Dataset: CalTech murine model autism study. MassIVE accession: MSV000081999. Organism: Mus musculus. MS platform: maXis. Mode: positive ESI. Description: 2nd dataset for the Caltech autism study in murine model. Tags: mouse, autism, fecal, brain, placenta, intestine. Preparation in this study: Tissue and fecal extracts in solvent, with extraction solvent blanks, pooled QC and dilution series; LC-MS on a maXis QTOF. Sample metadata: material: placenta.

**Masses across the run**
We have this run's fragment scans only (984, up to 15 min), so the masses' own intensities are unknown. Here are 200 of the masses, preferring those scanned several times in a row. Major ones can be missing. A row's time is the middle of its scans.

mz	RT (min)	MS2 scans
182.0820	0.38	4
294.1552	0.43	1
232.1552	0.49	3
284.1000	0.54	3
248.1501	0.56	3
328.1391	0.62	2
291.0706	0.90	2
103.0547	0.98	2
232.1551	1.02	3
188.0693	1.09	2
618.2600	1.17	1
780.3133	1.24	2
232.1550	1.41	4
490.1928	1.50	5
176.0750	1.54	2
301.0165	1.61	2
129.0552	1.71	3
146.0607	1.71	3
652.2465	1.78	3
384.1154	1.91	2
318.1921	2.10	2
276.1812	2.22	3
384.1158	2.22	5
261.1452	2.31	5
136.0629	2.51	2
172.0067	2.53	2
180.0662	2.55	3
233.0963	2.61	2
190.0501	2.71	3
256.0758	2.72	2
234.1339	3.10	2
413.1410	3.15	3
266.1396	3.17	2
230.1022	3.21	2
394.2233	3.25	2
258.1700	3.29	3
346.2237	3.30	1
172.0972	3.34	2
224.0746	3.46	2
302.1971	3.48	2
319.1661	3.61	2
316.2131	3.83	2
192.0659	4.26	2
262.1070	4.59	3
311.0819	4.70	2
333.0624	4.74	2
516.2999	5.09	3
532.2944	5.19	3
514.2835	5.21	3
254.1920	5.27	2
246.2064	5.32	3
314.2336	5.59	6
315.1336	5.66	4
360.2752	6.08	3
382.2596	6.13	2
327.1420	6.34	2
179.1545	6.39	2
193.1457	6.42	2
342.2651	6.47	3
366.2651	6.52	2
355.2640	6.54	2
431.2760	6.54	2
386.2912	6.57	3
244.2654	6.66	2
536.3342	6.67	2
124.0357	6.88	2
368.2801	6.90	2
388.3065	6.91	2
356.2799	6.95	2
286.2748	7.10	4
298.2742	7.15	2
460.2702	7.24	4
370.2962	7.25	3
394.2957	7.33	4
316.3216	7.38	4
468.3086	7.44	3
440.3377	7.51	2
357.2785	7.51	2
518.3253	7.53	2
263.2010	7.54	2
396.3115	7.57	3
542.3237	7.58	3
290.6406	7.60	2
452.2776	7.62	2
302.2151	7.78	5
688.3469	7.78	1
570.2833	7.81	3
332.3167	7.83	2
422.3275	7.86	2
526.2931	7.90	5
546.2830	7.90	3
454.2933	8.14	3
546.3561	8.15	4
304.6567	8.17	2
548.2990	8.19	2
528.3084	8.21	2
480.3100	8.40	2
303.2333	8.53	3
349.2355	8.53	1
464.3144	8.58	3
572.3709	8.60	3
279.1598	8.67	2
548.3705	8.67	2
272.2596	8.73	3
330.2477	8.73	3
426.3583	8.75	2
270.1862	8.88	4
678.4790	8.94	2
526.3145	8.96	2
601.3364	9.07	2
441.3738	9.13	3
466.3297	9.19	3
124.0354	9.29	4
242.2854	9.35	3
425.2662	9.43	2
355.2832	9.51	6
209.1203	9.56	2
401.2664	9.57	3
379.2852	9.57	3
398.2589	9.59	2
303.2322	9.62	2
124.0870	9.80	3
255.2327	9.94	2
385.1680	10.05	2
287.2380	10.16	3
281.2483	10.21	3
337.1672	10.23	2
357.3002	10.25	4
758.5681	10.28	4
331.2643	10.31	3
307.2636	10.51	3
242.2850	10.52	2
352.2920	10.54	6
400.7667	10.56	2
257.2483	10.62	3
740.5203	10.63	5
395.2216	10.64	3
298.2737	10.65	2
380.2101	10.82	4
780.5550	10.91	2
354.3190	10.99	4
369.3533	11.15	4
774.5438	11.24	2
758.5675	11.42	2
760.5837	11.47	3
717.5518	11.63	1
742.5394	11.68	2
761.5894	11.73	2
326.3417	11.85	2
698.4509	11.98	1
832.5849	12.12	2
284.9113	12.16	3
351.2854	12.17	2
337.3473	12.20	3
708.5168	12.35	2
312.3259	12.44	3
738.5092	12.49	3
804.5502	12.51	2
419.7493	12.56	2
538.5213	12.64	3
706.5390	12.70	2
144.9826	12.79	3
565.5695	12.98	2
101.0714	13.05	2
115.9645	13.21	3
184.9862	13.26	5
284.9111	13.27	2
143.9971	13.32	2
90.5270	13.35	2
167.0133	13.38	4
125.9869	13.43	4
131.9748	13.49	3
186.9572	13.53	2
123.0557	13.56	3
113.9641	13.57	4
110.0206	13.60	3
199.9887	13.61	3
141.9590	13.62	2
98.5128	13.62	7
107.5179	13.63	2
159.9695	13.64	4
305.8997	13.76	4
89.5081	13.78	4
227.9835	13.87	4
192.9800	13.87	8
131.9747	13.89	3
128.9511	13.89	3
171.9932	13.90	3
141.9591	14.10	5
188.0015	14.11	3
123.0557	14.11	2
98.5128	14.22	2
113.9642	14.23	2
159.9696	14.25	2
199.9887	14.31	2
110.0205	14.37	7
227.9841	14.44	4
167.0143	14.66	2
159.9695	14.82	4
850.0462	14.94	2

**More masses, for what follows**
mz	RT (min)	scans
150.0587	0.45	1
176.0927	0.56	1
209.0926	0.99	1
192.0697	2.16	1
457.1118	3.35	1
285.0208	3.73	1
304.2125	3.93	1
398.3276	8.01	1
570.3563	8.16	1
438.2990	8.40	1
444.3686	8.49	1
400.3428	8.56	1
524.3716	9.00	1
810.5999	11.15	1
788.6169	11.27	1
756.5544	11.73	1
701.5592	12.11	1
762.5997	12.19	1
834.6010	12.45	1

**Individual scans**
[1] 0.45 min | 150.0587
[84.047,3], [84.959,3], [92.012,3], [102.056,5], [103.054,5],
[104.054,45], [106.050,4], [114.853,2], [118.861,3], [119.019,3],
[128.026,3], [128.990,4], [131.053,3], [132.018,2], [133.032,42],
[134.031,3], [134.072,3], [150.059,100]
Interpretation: [M+H]+ of C5H11NO2S, probably Methionine, CSCCC(N)C(=O)O. Confidence 0.81. Class: Carboxylic acids and derivatives. A better scan would help confirm this.
Peak assignments:
- 150.059 precursor
- 133.032 C5H9O2S+ (loss of NH3)
- 104.054 C4H10NS+ (loss of CH2O2)
- 102.056 C4H8NO2+ (loss of CH4S)
Chance of each structure for C5H11NO2S [M+H]+:
- Methionine, CSCCC(N)C(=O)O 81%
- other 19%

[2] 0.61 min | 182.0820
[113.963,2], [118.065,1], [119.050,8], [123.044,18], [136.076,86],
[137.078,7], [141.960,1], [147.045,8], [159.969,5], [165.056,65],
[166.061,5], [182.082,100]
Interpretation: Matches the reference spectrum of Tyrosine. Formula C9H11NO3, ion [M+H]+, structure c1cc(O)ccc1CC(N)C(=O)O. (Organic acids and derivatives > Carboxylic acids and derivatives).
Peak assignments:
- 182.082 precursor
- 165.056 C9H9O3+ (loss of NH3)
- 147.045 C9H7O2+ (loss of H2O + NH3)
- 136.076 C8H10NO+ (loss of CH2O2)
- 123.044 C7H7O2+ (loss of C2H5NO)
- 119.050 C8H7O+ (loss of CH5NO2)

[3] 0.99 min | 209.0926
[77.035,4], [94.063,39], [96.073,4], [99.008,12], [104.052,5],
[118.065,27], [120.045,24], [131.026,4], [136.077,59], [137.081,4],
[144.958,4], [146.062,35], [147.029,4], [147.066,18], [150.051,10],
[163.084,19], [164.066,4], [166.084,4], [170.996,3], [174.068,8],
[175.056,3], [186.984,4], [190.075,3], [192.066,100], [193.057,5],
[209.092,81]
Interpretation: C10H12N2O3, seen as [M+H]+; assigned to Kynurenine, Nc1ccccc1C(=O)CC(N)C(=O)O. Confidence 0.90. Class: Organooxygen compounds. A better scan would help confirm this.
Peak assignments:
- 209.092 precursor
- 192.066 C10H10NO3+ (loss of NH3)
- 136.077 C8H10NO+ (loss of C2H3NO2)
- 120.045 C7H6NO+ (loss of C3H7NO2)
- 99.008 C4H3O3+
Chance of each structure for C10H12N2O3 [M+H]+:
- Kynurenine, Nc1ccccc1C(=O)CC(N)C(=O)O 90%
- other 10%

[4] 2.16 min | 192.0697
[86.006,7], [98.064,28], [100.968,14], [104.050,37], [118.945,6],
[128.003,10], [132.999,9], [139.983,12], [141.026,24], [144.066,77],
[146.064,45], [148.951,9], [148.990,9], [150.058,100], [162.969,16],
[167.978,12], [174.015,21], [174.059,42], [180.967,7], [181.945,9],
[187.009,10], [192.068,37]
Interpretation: [M+H]+ of C7H13NO3S; best candidate, uncertain: N-acetyl-dl-methionine, CSCCC(NC(C)=O)C(=O)O. The call may need more than this one scan. Confidence 0.61.
Peak assignments:
- 192.068 precursor
- 174.059 C7H12NO2S+ (loss of H2O)
- 150.058 C5H12NO2S+ (loss of C2H2O)
- 146.064 C6H12NOS+ (loss of CH2O2)
- 144.066 C6H10NO3+ (loss of CH4S)
- 104.050 C7H6N+
- 86.006 C3H4NS+
Chance of each structure for C7H13NO3S [M+H]+:
- N-acetyl-dl-methionine, CSCCC(NC(C)=O)C(=O)O 61%
- other 39%

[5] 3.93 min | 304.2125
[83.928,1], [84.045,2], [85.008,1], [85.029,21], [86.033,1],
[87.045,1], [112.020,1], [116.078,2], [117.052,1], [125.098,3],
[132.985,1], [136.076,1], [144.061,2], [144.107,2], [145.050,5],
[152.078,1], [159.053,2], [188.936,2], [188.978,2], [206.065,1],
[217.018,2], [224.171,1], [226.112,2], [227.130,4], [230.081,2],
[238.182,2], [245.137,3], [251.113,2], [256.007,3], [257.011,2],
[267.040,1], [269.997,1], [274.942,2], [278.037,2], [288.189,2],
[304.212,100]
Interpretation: Tentatively the lipid CAR 8:0;O (C15H29NO5, [M+H]+). Confidence 0.57.
Peak assignments:
- 304.212 precursor
- 238.182 C14H24NO2+
- 145.050 C6H9O4+
- 136.076 C8H10NO+
- 87.045 C4H7O2+
- 85.029 C4H5O2+
- 84.045 C4H6NO+

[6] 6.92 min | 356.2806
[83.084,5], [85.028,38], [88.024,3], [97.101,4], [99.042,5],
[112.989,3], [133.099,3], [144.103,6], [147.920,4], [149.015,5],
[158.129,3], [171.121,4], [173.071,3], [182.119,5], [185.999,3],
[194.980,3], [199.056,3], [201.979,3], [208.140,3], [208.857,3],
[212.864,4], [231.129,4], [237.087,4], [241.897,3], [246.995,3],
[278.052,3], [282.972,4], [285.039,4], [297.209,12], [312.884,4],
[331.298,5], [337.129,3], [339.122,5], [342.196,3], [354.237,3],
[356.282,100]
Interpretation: Fragments are those of a acylcarnitine. Mass fits CAR 13:1, C20H37NO4, as [M+H]+.
Peak assignments:
- 356.282 precursor
- 182.119 C10H16NO2+
- 144.103 C7H14NO2+
- 97.101 C7H13+
- 85.028 C4H5O2+

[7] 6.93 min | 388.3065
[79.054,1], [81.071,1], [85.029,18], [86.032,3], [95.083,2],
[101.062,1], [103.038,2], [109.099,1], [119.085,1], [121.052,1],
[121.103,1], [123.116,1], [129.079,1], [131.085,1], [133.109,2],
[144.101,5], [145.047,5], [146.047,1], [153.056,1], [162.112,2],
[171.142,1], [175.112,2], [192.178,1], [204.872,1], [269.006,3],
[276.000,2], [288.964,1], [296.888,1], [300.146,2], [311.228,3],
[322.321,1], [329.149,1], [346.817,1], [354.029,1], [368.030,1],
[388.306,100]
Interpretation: [M+H]+ of CAR 14:0;O, C21H41NO5 (rule-based lipid annotation).
Peak assignments:
- 388.306 precursor
- 175.112 C12H15O+
- 162.112 C7H16NO3+
- 123.116 C9H15+
- 85.029 C4H5O2+
- 81.071 C6H9+
- 79.054 C6H7+

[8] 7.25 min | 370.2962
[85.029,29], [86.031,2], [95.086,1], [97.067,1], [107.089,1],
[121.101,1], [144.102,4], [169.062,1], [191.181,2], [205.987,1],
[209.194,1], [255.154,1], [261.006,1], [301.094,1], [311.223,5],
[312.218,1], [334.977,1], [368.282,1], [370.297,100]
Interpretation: CAR 14:1, C21H39NO4, [M+H]+; acylcarnitine by its class-specific fragments.
Peak assignments:
- 370.297 precursor
- 311.223 C18H31O4+ (loss of C3H9N)
- 191.181 C14H23+
- 144.102 C7H14NO2+
- 85.029 C4H5O2+

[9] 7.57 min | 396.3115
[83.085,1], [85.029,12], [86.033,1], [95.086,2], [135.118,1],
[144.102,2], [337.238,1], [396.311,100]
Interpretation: [M+H]+ of CAR 16:2, C23H41NO4 (rule-based lipid annotation).
Peak assignments:
- 396.311 precursor
- 337.238 C20H33O4+ (loss of C3H9N)
- 144.102 C7H14NO2+
- 135.118 C10H15+
- 95.086 C7H11+
- 85.029 C4H5O2+
- 83.085 C6H11+

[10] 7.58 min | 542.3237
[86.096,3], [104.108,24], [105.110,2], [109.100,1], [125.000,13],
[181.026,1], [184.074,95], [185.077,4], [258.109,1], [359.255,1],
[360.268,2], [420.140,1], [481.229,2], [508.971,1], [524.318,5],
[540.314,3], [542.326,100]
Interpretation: Fragments are those of a lysophosphatidylcholine. Mass fits LPC 20:5, C28H48NO7P, as [M+H]+. Double-bond position and branching are not determined.
Peak assignments:
- 542.326 precursor
- 524.318 C28H47NO6P+ (loss of H2O)
- 184.074 C5H15NO4P+
- 125.000 C2H6O4P+
- 104.108 C5H14NO+

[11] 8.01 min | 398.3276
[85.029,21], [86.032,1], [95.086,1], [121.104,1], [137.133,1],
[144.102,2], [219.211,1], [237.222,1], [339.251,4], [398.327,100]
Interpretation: CAR 16:1, C23H43NO4, [M+H]+; acylcarnitine by its class-specific fragments.
Peak assignments:
- 398.327 precursor
- 237.222 C16H29O+
- 144.102 C7H14NO2+
- 85.029 C4H5O2+

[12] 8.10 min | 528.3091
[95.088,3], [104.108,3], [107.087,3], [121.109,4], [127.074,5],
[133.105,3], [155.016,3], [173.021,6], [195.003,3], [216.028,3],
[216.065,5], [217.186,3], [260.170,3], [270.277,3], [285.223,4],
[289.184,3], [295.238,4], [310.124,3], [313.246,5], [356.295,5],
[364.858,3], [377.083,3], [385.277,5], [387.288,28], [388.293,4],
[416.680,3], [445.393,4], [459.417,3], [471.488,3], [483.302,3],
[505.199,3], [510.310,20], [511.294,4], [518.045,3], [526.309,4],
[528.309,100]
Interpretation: lysophosphatidylethanolamine; LPE 22:5; C27H46NO7P; [M+H]+.
Peak assignments:
- 528.309 precursor
- 385.277 C25H37O3+
- 356.295 C24H38NO+
- 289.184 C21H23N+•
- 285.223 C20H29O+
- 216.028 C4H11NO7P+
- 173.021 C3H10O6P+
- 107.087 C8H11+

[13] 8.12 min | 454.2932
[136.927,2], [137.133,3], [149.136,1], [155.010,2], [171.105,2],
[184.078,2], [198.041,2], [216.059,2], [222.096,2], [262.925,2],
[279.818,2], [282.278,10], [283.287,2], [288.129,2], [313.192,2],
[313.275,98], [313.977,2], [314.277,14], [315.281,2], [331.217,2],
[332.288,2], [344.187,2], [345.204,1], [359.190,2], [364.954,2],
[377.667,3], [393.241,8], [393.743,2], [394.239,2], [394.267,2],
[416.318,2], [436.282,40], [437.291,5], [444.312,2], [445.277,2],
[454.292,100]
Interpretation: Level 3: LPE 16:0 | C21H44NO7P | [M+H]+.
Peak assignments:
- 454.292 precursor
- 436.282 C21H43NO6P+ (loss of H2O)
- 393.241 C19H38O6P+ (loss of C2H7NO)
- 313.275 C19H37O3+

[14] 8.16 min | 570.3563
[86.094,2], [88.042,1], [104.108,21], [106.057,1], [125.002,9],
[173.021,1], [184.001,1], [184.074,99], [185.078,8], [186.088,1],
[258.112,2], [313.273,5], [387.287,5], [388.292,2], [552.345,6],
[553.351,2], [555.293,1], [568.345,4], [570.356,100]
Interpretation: [M+H]+ of LPC 22:5, C30H52NO7P (rule-based lipid annotation).
Peak assignments:
- 570.356 precursor
- 552.345 C30H51NO6P+ (loss of H2O)
- 184.074 C5H15NO4P+
- 104.108 C5H14NO+

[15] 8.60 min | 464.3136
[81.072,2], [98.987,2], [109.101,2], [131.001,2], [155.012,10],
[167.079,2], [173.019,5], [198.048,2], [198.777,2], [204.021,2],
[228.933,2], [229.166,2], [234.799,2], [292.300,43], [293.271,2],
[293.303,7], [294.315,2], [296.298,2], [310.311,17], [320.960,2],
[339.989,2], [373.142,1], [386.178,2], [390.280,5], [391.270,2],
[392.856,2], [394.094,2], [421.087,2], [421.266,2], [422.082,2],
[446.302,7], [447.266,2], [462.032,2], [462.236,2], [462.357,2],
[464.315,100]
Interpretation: Likely the lipid LPE O-18:2 (C23H46NO6P, [M+H]+). Confidence 0.74.
Peak assignments:
- 464.315 precursor
- 390.280 C20H41NO4P+ (loss of C3H6O2)
- 310.311 C20H40NO+
- 292.300 C20H38N+
- 109.101 C8H13+

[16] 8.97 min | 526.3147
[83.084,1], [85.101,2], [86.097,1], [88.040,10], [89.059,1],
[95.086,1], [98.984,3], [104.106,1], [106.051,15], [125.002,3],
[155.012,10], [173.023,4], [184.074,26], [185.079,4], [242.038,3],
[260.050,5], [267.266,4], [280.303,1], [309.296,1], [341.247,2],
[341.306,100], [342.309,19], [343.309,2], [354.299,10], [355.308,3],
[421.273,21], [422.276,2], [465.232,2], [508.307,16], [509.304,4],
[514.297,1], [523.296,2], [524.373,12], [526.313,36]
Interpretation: [M+H]+ of LPS 18:0, C24H48NO9P. Confidence 0.91.
Peak assignments:
- 526.313 precursor
- 508.307 C24H47NO8P+ (loss of H2O)
- 421.273 C21H42O6P+
- 341.306 C21H41O3+
- 184.074 C5H15NO4P+
- 173.023 C3H10O6P+
- 155.012 C3H8O5P+
- 106.051 C3H8NO3+
- 88.040 C3H6NO2+

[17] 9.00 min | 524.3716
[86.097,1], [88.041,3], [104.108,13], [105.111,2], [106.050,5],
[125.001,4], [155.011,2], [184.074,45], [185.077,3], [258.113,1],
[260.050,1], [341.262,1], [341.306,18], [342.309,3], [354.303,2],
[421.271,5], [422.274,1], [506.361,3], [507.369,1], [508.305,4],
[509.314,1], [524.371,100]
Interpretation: Fragments are those of a lysophosphatidylcholine. Mass fits LPC 18:0, C26H54NO7P, as [M+H]+.
Peak assignments:
- 524.371 precursor
- 506.361 C26H53NO6P+ (loss of H2O)
- 421.271 C21H42O6P+
- 354.303 C21H40NO3+
- 341.306 C21H41O3+
- 184.074 C5H15NO4P+
- 125.001 C2H6O4P+
- 106.050 C3H8NO3+
- 104.108 C5H14NO+
- 88.041 C3H6NO2+

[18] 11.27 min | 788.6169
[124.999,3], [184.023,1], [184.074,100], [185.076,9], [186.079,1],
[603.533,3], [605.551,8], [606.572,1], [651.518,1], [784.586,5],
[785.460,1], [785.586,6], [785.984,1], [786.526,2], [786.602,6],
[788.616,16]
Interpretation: PC 36:1, C44H86NO8P, [M+H]+; phosphatidylcholine by its class-specific fragments.
Peak assignments:
- 788.616 precursor
- 605.551 C39H73O4+
- 184.074 C5H15NO4P+

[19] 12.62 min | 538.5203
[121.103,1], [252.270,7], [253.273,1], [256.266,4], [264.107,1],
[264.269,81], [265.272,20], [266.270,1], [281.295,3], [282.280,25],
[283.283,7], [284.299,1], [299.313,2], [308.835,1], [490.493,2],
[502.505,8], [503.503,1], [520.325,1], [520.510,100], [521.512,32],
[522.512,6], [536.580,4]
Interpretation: Fragments are those of a ceramide. Mass fits Cer 18:1;O2/16:0, C34H67NO3, as [M+H]+.
Peak assignments:
- 520.510 C34H66NO2+ (loss of H2O)
- 282.280 C18H36NO+
- 264.269 C18H34N+
- 252.270 C17H34N+

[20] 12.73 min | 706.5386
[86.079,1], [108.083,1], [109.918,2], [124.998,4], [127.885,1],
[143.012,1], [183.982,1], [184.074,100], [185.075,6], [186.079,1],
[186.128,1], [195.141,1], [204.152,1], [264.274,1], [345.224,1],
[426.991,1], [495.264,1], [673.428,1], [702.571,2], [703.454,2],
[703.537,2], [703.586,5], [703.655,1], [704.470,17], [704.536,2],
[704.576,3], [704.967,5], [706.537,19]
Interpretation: [M+H]+ of PC 30:0, C38H76NO8P (rule-based lipid annotation).
Peak assignments:
- 706.537 precursor
- 184.074 C5H15NO4P+

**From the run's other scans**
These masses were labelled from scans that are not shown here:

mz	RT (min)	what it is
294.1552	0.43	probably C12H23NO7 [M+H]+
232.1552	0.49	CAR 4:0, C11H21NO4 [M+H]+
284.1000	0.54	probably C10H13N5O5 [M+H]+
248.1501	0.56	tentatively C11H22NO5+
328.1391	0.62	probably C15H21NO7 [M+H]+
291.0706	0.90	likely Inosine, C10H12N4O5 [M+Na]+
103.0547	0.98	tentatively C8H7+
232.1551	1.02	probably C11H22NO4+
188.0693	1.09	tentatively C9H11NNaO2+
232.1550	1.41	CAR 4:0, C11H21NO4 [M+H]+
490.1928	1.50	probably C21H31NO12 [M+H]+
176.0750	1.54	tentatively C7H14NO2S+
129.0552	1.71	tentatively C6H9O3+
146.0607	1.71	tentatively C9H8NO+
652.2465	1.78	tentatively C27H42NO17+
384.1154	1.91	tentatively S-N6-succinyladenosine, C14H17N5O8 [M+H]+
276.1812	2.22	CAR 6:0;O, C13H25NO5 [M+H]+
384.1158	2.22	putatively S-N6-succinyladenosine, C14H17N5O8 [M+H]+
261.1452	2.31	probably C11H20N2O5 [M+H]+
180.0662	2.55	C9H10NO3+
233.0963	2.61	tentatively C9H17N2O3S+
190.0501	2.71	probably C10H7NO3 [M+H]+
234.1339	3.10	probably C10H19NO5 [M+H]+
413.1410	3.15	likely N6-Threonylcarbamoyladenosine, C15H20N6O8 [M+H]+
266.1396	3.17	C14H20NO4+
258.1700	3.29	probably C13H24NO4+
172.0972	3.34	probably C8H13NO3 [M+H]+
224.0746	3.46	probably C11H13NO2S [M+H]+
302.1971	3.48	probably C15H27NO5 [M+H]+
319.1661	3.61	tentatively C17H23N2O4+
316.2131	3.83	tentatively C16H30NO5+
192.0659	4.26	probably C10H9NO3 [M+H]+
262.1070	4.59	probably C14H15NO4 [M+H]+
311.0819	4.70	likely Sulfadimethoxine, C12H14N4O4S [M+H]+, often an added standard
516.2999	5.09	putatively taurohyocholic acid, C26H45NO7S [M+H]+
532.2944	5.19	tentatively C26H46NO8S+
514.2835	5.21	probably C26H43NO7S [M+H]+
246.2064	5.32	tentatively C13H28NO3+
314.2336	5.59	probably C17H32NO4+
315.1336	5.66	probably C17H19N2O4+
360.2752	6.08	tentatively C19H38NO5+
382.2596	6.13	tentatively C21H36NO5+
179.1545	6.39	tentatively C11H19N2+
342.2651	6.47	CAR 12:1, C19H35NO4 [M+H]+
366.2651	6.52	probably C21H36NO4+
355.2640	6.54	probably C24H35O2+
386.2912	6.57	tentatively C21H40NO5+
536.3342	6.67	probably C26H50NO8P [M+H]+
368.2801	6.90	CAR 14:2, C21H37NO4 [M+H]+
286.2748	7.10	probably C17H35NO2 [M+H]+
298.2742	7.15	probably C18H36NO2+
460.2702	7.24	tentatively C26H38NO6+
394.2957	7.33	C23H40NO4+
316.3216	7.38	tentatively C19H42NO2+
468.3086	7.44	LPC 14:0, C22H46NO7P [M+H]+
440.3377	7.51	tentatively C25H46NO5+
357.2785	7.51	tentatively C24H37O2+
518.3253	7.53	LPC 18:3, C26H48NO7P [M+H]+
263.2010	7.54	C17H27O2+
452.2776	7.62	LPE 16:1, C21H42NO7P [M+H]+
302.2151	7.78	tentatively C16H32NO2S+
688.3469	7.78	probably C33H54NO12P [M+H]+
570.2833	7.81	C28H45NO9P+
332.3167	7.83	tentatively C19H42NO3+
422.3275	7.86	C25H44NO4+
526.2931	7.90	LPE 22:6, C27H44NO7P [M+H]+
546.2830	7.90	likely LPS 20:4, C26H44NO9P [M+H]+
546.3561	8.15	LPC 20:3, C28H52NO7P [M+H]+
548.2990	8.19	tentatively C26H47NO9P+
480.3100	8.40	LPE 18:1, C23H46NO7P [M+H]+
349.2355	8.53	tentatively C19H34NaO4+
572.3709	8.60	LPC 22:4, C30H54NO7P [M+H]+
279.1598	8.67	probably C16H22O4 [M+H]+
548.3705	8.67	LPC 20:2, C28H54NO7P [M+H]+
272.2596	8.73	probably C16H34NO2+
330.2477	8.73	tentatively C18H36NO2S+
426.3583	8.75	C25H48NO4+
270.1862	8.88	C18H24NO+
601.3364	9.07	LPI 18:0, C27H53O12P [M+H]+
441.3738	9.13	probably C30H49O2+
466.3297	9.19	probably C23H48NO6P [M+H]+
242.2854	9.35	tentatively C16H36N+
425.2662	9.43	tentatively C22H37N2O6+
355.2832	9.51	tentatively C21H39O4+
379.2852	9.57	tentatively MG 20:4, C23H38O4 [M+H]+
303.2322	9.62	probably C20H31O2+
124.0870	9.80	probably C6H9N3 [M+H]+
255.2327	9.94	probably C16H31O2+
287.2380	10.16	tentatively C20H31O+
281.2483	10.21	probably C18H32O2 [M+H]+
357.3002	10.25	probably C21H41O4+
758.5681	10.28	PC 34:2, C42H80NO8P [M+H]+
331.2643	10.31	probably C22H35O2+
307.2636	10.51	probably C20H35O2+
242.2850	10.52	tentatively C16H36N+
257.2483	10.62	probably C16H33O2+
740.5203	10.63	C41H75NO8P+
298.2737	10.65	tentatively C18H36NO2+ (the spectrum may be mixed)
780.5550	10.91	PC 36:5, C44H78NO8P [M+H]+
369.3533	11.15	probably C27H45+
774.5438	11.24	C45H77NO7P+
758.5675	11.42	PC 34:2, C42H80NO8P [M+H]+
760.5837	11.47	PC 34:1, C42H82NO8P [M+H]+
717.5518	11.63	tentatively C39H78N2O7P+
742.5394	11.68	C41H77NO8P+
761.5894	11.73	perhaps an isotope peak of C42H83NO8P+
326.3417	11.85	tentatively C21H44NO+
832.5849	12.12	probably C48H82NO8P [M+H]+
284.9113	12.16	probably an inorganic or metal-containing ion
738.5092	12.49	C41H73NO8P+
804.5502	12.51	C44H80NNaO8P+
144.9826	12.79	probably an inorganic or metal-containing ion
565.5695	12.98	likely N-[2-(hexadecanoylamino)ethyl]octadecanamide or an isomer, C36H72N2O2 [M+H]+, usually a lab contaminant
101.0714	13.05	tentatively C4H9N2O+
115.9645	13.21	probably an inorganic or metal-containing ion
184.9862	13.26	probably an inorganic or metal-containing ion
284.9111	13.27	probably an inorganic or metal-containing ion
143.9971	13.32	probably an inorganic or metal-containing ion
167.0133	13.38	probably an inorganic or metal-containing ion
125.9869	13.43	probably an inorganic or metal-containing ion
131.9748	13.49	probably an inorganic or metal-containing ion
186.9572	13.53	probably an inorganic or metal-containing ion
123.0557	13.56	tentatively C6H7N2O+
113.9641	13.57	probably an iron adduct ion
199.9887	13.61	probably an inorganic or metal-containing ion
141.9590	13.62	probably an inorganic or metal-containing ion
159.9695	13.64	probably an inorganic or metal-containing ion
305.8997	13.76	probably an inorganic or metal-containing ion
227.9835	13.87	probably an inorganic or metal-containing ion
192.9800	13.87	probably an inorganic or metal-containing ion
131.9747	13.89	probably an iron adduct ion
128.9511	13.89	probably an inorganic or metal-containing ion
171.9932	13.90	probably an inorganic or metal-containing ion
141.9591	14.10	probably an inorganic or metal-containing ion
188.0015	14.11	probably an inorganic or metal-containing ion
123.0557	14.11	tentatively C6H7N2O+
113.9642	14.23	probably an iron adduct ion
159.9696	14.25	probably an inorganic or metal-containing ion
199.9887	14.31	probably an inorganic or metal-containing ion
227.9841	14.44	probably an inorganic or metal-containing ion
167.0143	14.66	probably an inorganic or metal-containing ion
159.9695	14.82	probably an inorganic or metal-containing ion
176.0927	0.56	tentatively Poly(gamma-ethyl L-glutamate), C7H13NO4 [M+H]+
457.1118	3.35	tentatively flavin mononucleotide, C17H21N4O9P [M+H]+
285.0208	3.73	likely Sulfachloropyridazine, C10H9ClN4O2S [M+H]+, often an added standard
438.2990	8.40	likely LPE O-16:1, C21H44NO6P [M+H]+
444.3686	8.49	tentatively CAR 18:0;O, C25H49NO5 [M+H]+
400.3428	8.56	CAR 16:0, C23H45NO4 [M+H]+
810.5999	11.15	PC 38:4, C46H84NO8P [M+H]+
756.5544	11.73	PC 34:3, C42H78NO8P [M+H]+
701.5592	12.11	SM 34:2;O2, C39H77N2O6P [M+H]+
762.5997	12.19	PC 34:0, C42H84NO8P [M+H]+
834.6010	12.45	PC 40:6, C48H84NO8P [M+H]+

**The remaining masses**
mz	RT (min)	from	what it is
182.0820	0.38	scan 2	putatively Tyrosine, C9H11NO3 [M+H]+
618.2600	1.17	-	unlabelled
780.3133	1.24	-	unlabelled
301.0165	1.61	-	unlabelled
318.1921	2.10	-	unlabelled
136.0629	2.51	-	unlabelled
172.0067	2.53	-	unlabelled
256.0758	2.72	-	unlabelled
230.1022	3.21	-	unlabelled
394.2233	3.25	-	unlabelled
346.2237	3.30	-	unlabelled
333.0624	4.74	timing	probably [M+Na]+ of the molecule that gives 311.0819 (likely Sulfadimethoxine), often an added standard
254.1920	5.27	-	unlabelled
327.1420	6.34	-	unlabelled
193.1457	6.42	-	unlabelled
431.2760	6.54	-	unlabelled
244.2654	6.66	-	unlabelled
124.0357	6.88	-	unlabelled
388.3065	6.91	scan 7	CAR 14:0;O, C21H41NO5 [M+H]+
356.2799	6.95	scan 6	CAR 13:1, C20H37NO4 [M+H]+
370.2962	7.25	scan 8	CAR 14:1, C21H39NO4 [M+H]+
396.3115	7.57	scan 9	CAR 16:2, C23H41NO4 [M+H]+
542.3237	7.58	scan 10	LPC 20:5, C28H48NO7P [M+H]+
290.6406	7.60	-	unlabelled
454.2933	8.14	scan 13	LPE 16:0, C21H44NO7P [M+H]+
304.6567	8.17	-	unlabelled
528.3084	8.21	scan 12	LPE 22:5, C27H46NO7P [M+H]+
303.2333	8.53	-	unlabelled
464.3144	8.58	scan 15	likely LPE O-18:2, C23H46NO6P [M+H]+
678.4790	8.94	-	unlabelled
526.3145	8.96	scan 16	LPS 18:0, C24H48NO9P [M+H]+
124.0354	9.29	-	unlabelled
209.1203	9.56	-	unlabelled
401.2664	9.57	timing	probably [M+Na]+ of the molecule that gives 379.2852 (tentatively MG 20:4)
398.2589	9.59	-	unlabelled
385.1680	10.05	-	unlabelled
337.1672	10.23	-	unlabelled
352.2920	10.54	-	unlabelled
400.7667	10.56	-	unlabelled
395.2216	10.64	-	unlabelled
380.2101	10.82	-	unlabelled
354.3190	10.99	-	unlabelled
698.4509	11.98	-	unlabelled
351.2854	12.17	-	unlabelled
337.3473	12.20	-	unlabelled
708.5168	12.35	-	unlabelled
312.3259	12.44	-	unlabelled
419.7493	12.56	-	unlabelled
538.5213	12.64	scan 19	Cer 18:1;O2/16:0, C34H67NO3 [M+H]+
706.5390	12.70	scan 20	PC 30:0, C38H76NO8P [M+H]+
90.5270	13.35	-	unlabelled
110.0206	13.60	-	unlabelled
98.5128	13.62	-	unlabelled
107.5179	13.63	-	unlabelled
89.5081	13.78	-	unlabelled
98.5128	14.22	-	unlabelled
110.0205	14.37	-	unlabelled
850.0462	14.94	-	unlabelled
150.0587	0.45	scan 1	likely Methionine, C5H11NO2S [M+H]+
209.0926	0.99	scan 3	likely Kynurenine, C10H12N2O3 [M+H]+
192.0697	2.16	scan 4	tentatively N-acetyl-dl-methionine, C7H13NO3S [M+H]+
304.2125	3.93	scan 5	tentatively CAR 8:0;O, C15H29NO5 [M+H]+
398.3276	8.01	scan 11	CAR 16:1, C23H43NO4 [M+H]+
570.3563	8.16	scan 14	LPC 22:5, C30H52NO7P [M+H]+
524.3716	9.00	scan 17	LPC 18:0, C26H54NO7P [M+H]+
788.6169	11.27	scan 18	PC 36:1, C44H86NO8P [M+H]+

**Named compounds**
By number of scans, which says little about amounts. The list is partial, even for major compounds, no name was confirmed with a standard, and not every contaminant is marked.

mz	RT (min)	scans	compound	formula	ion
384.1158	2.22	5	putatively S-N6-succinyladenosine	C14H17N5O8	[M+H]+
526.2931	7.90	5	LPE 22:6	C27H44NO7P	[M+H]+
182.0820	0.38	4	putatively Tyrosine	C9H11NO3	[M+H]+
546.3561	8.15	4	LPC 20:3	C28H52NO7P	[M+H]+
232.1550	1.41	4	CAR 4:0	C11H21NO4	[M+H]+
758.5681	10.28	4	PC 34:2	C42H80NO8P	[M+H]+
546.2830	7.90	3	likely LPS 20:4	C26H44NO9P	[M+H]+
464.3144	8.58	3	likely LPE O-18:2	C23H46NO6P	[M+H]+
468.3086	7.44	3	LPC 14:0	C22H46NO7P	[M+H]+
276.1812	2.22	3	CAR 6:0;O	C13H25NO5	[M+H]+
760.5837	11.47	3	PC 34:1	C42H82NO8P	[M+H]+
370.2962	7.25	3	CAR 14:1	C21H39NO4	[M+H]+
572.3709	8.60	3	LPC 22:4	C30H54NO7P	[M+H]+
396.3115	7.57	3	CAR 16:2	C23H41NO4	[M+H]+
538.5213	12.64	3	Cer 18:1;O2/16:0	C34H67NO3	[M+H]+
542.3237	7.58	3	LPC 20:5	C28H48NO7P	[M+H]+
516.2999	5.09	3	putatively taurohyocholic acid	C26H45NO7S	[M+H]+
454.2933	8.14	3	LPE 16:0	C21H44NO7P	[M+H]+
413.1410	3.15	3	likely N6-Threonylcarbamoyladenosine	C15H20N6O8	[M+H]+
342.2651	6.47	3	CAR 12:1	C19H35NO4	[M+H]+
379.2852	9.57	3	tentatively MG 20:4	C23H38O4	[M+H]+
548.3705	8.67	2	LPC 20:2	C28H54NO7P	[M+H]+
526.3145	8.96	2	LPS 18:0	C24H48NO9P	[M+H]+
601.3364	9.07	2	LPI 18:0	C27H53O12P	[M+H]+
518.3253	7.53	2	LPC 18:3	C26H48NO7P	[M+H]+
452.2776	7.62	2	LPE 16:1	C21H42NO7P	[M+H]+
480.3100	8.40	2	LPE 18:1	C23H46NO7P	[M+H]+
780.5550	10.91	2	PC 36:5	C44H78NO8P	[M+H]+
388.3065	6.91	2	CAR 14:0;O	C21H41NO5	[M+H]+
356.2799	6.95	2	CAR 13:1	C20H37NO4	[M+H]+
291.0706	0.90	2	likely Inosine	C10H12N4O5	[M+Na]+
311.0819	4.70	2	likely Sulfadimethoxine, often an added standard	C12H14N4O4S	[M+H]+
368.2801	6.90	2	CAR 14:2	C21H37NO4	[M+H]+
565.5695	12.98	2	likely N-[2-(hexadecanoylamino)ethyl]octadecanamide or an isomer, usually a lab contaminant	C36H72N2O2	[M+H]+
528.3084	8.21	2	LPE 22:5	C27H46NO7P	[M+H]+
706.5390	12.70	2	PC 30:0	C38H76NO8P	[M+H]+
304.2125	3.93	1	tentatively CAR 8:0;O	C15H29NO5	[M+H]+
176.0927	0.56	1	tentatively Poly(gamma-ethyl L-glutamate)	C7H13NO4	[M+H]+
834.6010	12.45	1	PC 40:6	C48H84NO8P	[M+H]+
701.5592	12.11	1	SM 34:2;O2	C39H77N2O6P	[M+H]+
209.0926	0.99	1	likely Kynurenine	C10H12N2O3	[M+H]+
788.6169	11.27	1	PC 36:1	C44H86NO8P	[M+H]+
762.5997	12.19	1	PC 34:0	C42H84NO8P	[M+H]+
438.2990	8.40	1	likely LPE O-16:1	C21H44NO6P	[M+H]+
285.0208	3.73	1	likely Sulfachloropyridazine, often an added standard	C10H9ClN4O2S	[M+H]+
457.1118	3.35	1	tentatively flavin mononucleotide	C17H21N4O9P	[M+H]+
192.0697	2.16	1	tentatively N-acetyl-dl-methionine	C7H13NO3S	[M+H]+
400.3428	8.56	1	CAR 16:0	C23H45NO4	[M+H]+
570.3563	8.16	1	LPC 22:5	C30H52NO7P	[M+H]+
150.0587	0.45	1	likely Methionine	C5H11NO2S	[M+H]+
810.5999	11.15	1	PC 38:4	C46H84NO8P	[M+H]+
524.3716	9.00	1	LPC 18:0	C26H54NO7P	[M+H]+
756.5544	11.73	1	PC 34:3	C42H78NO8P	[M+H]+
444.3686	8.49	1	tentatively CAR 18:0;O	C25H49NO5	[M+H]+
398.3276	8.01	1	CAR 16:1	C23H43NO4	[M+H]+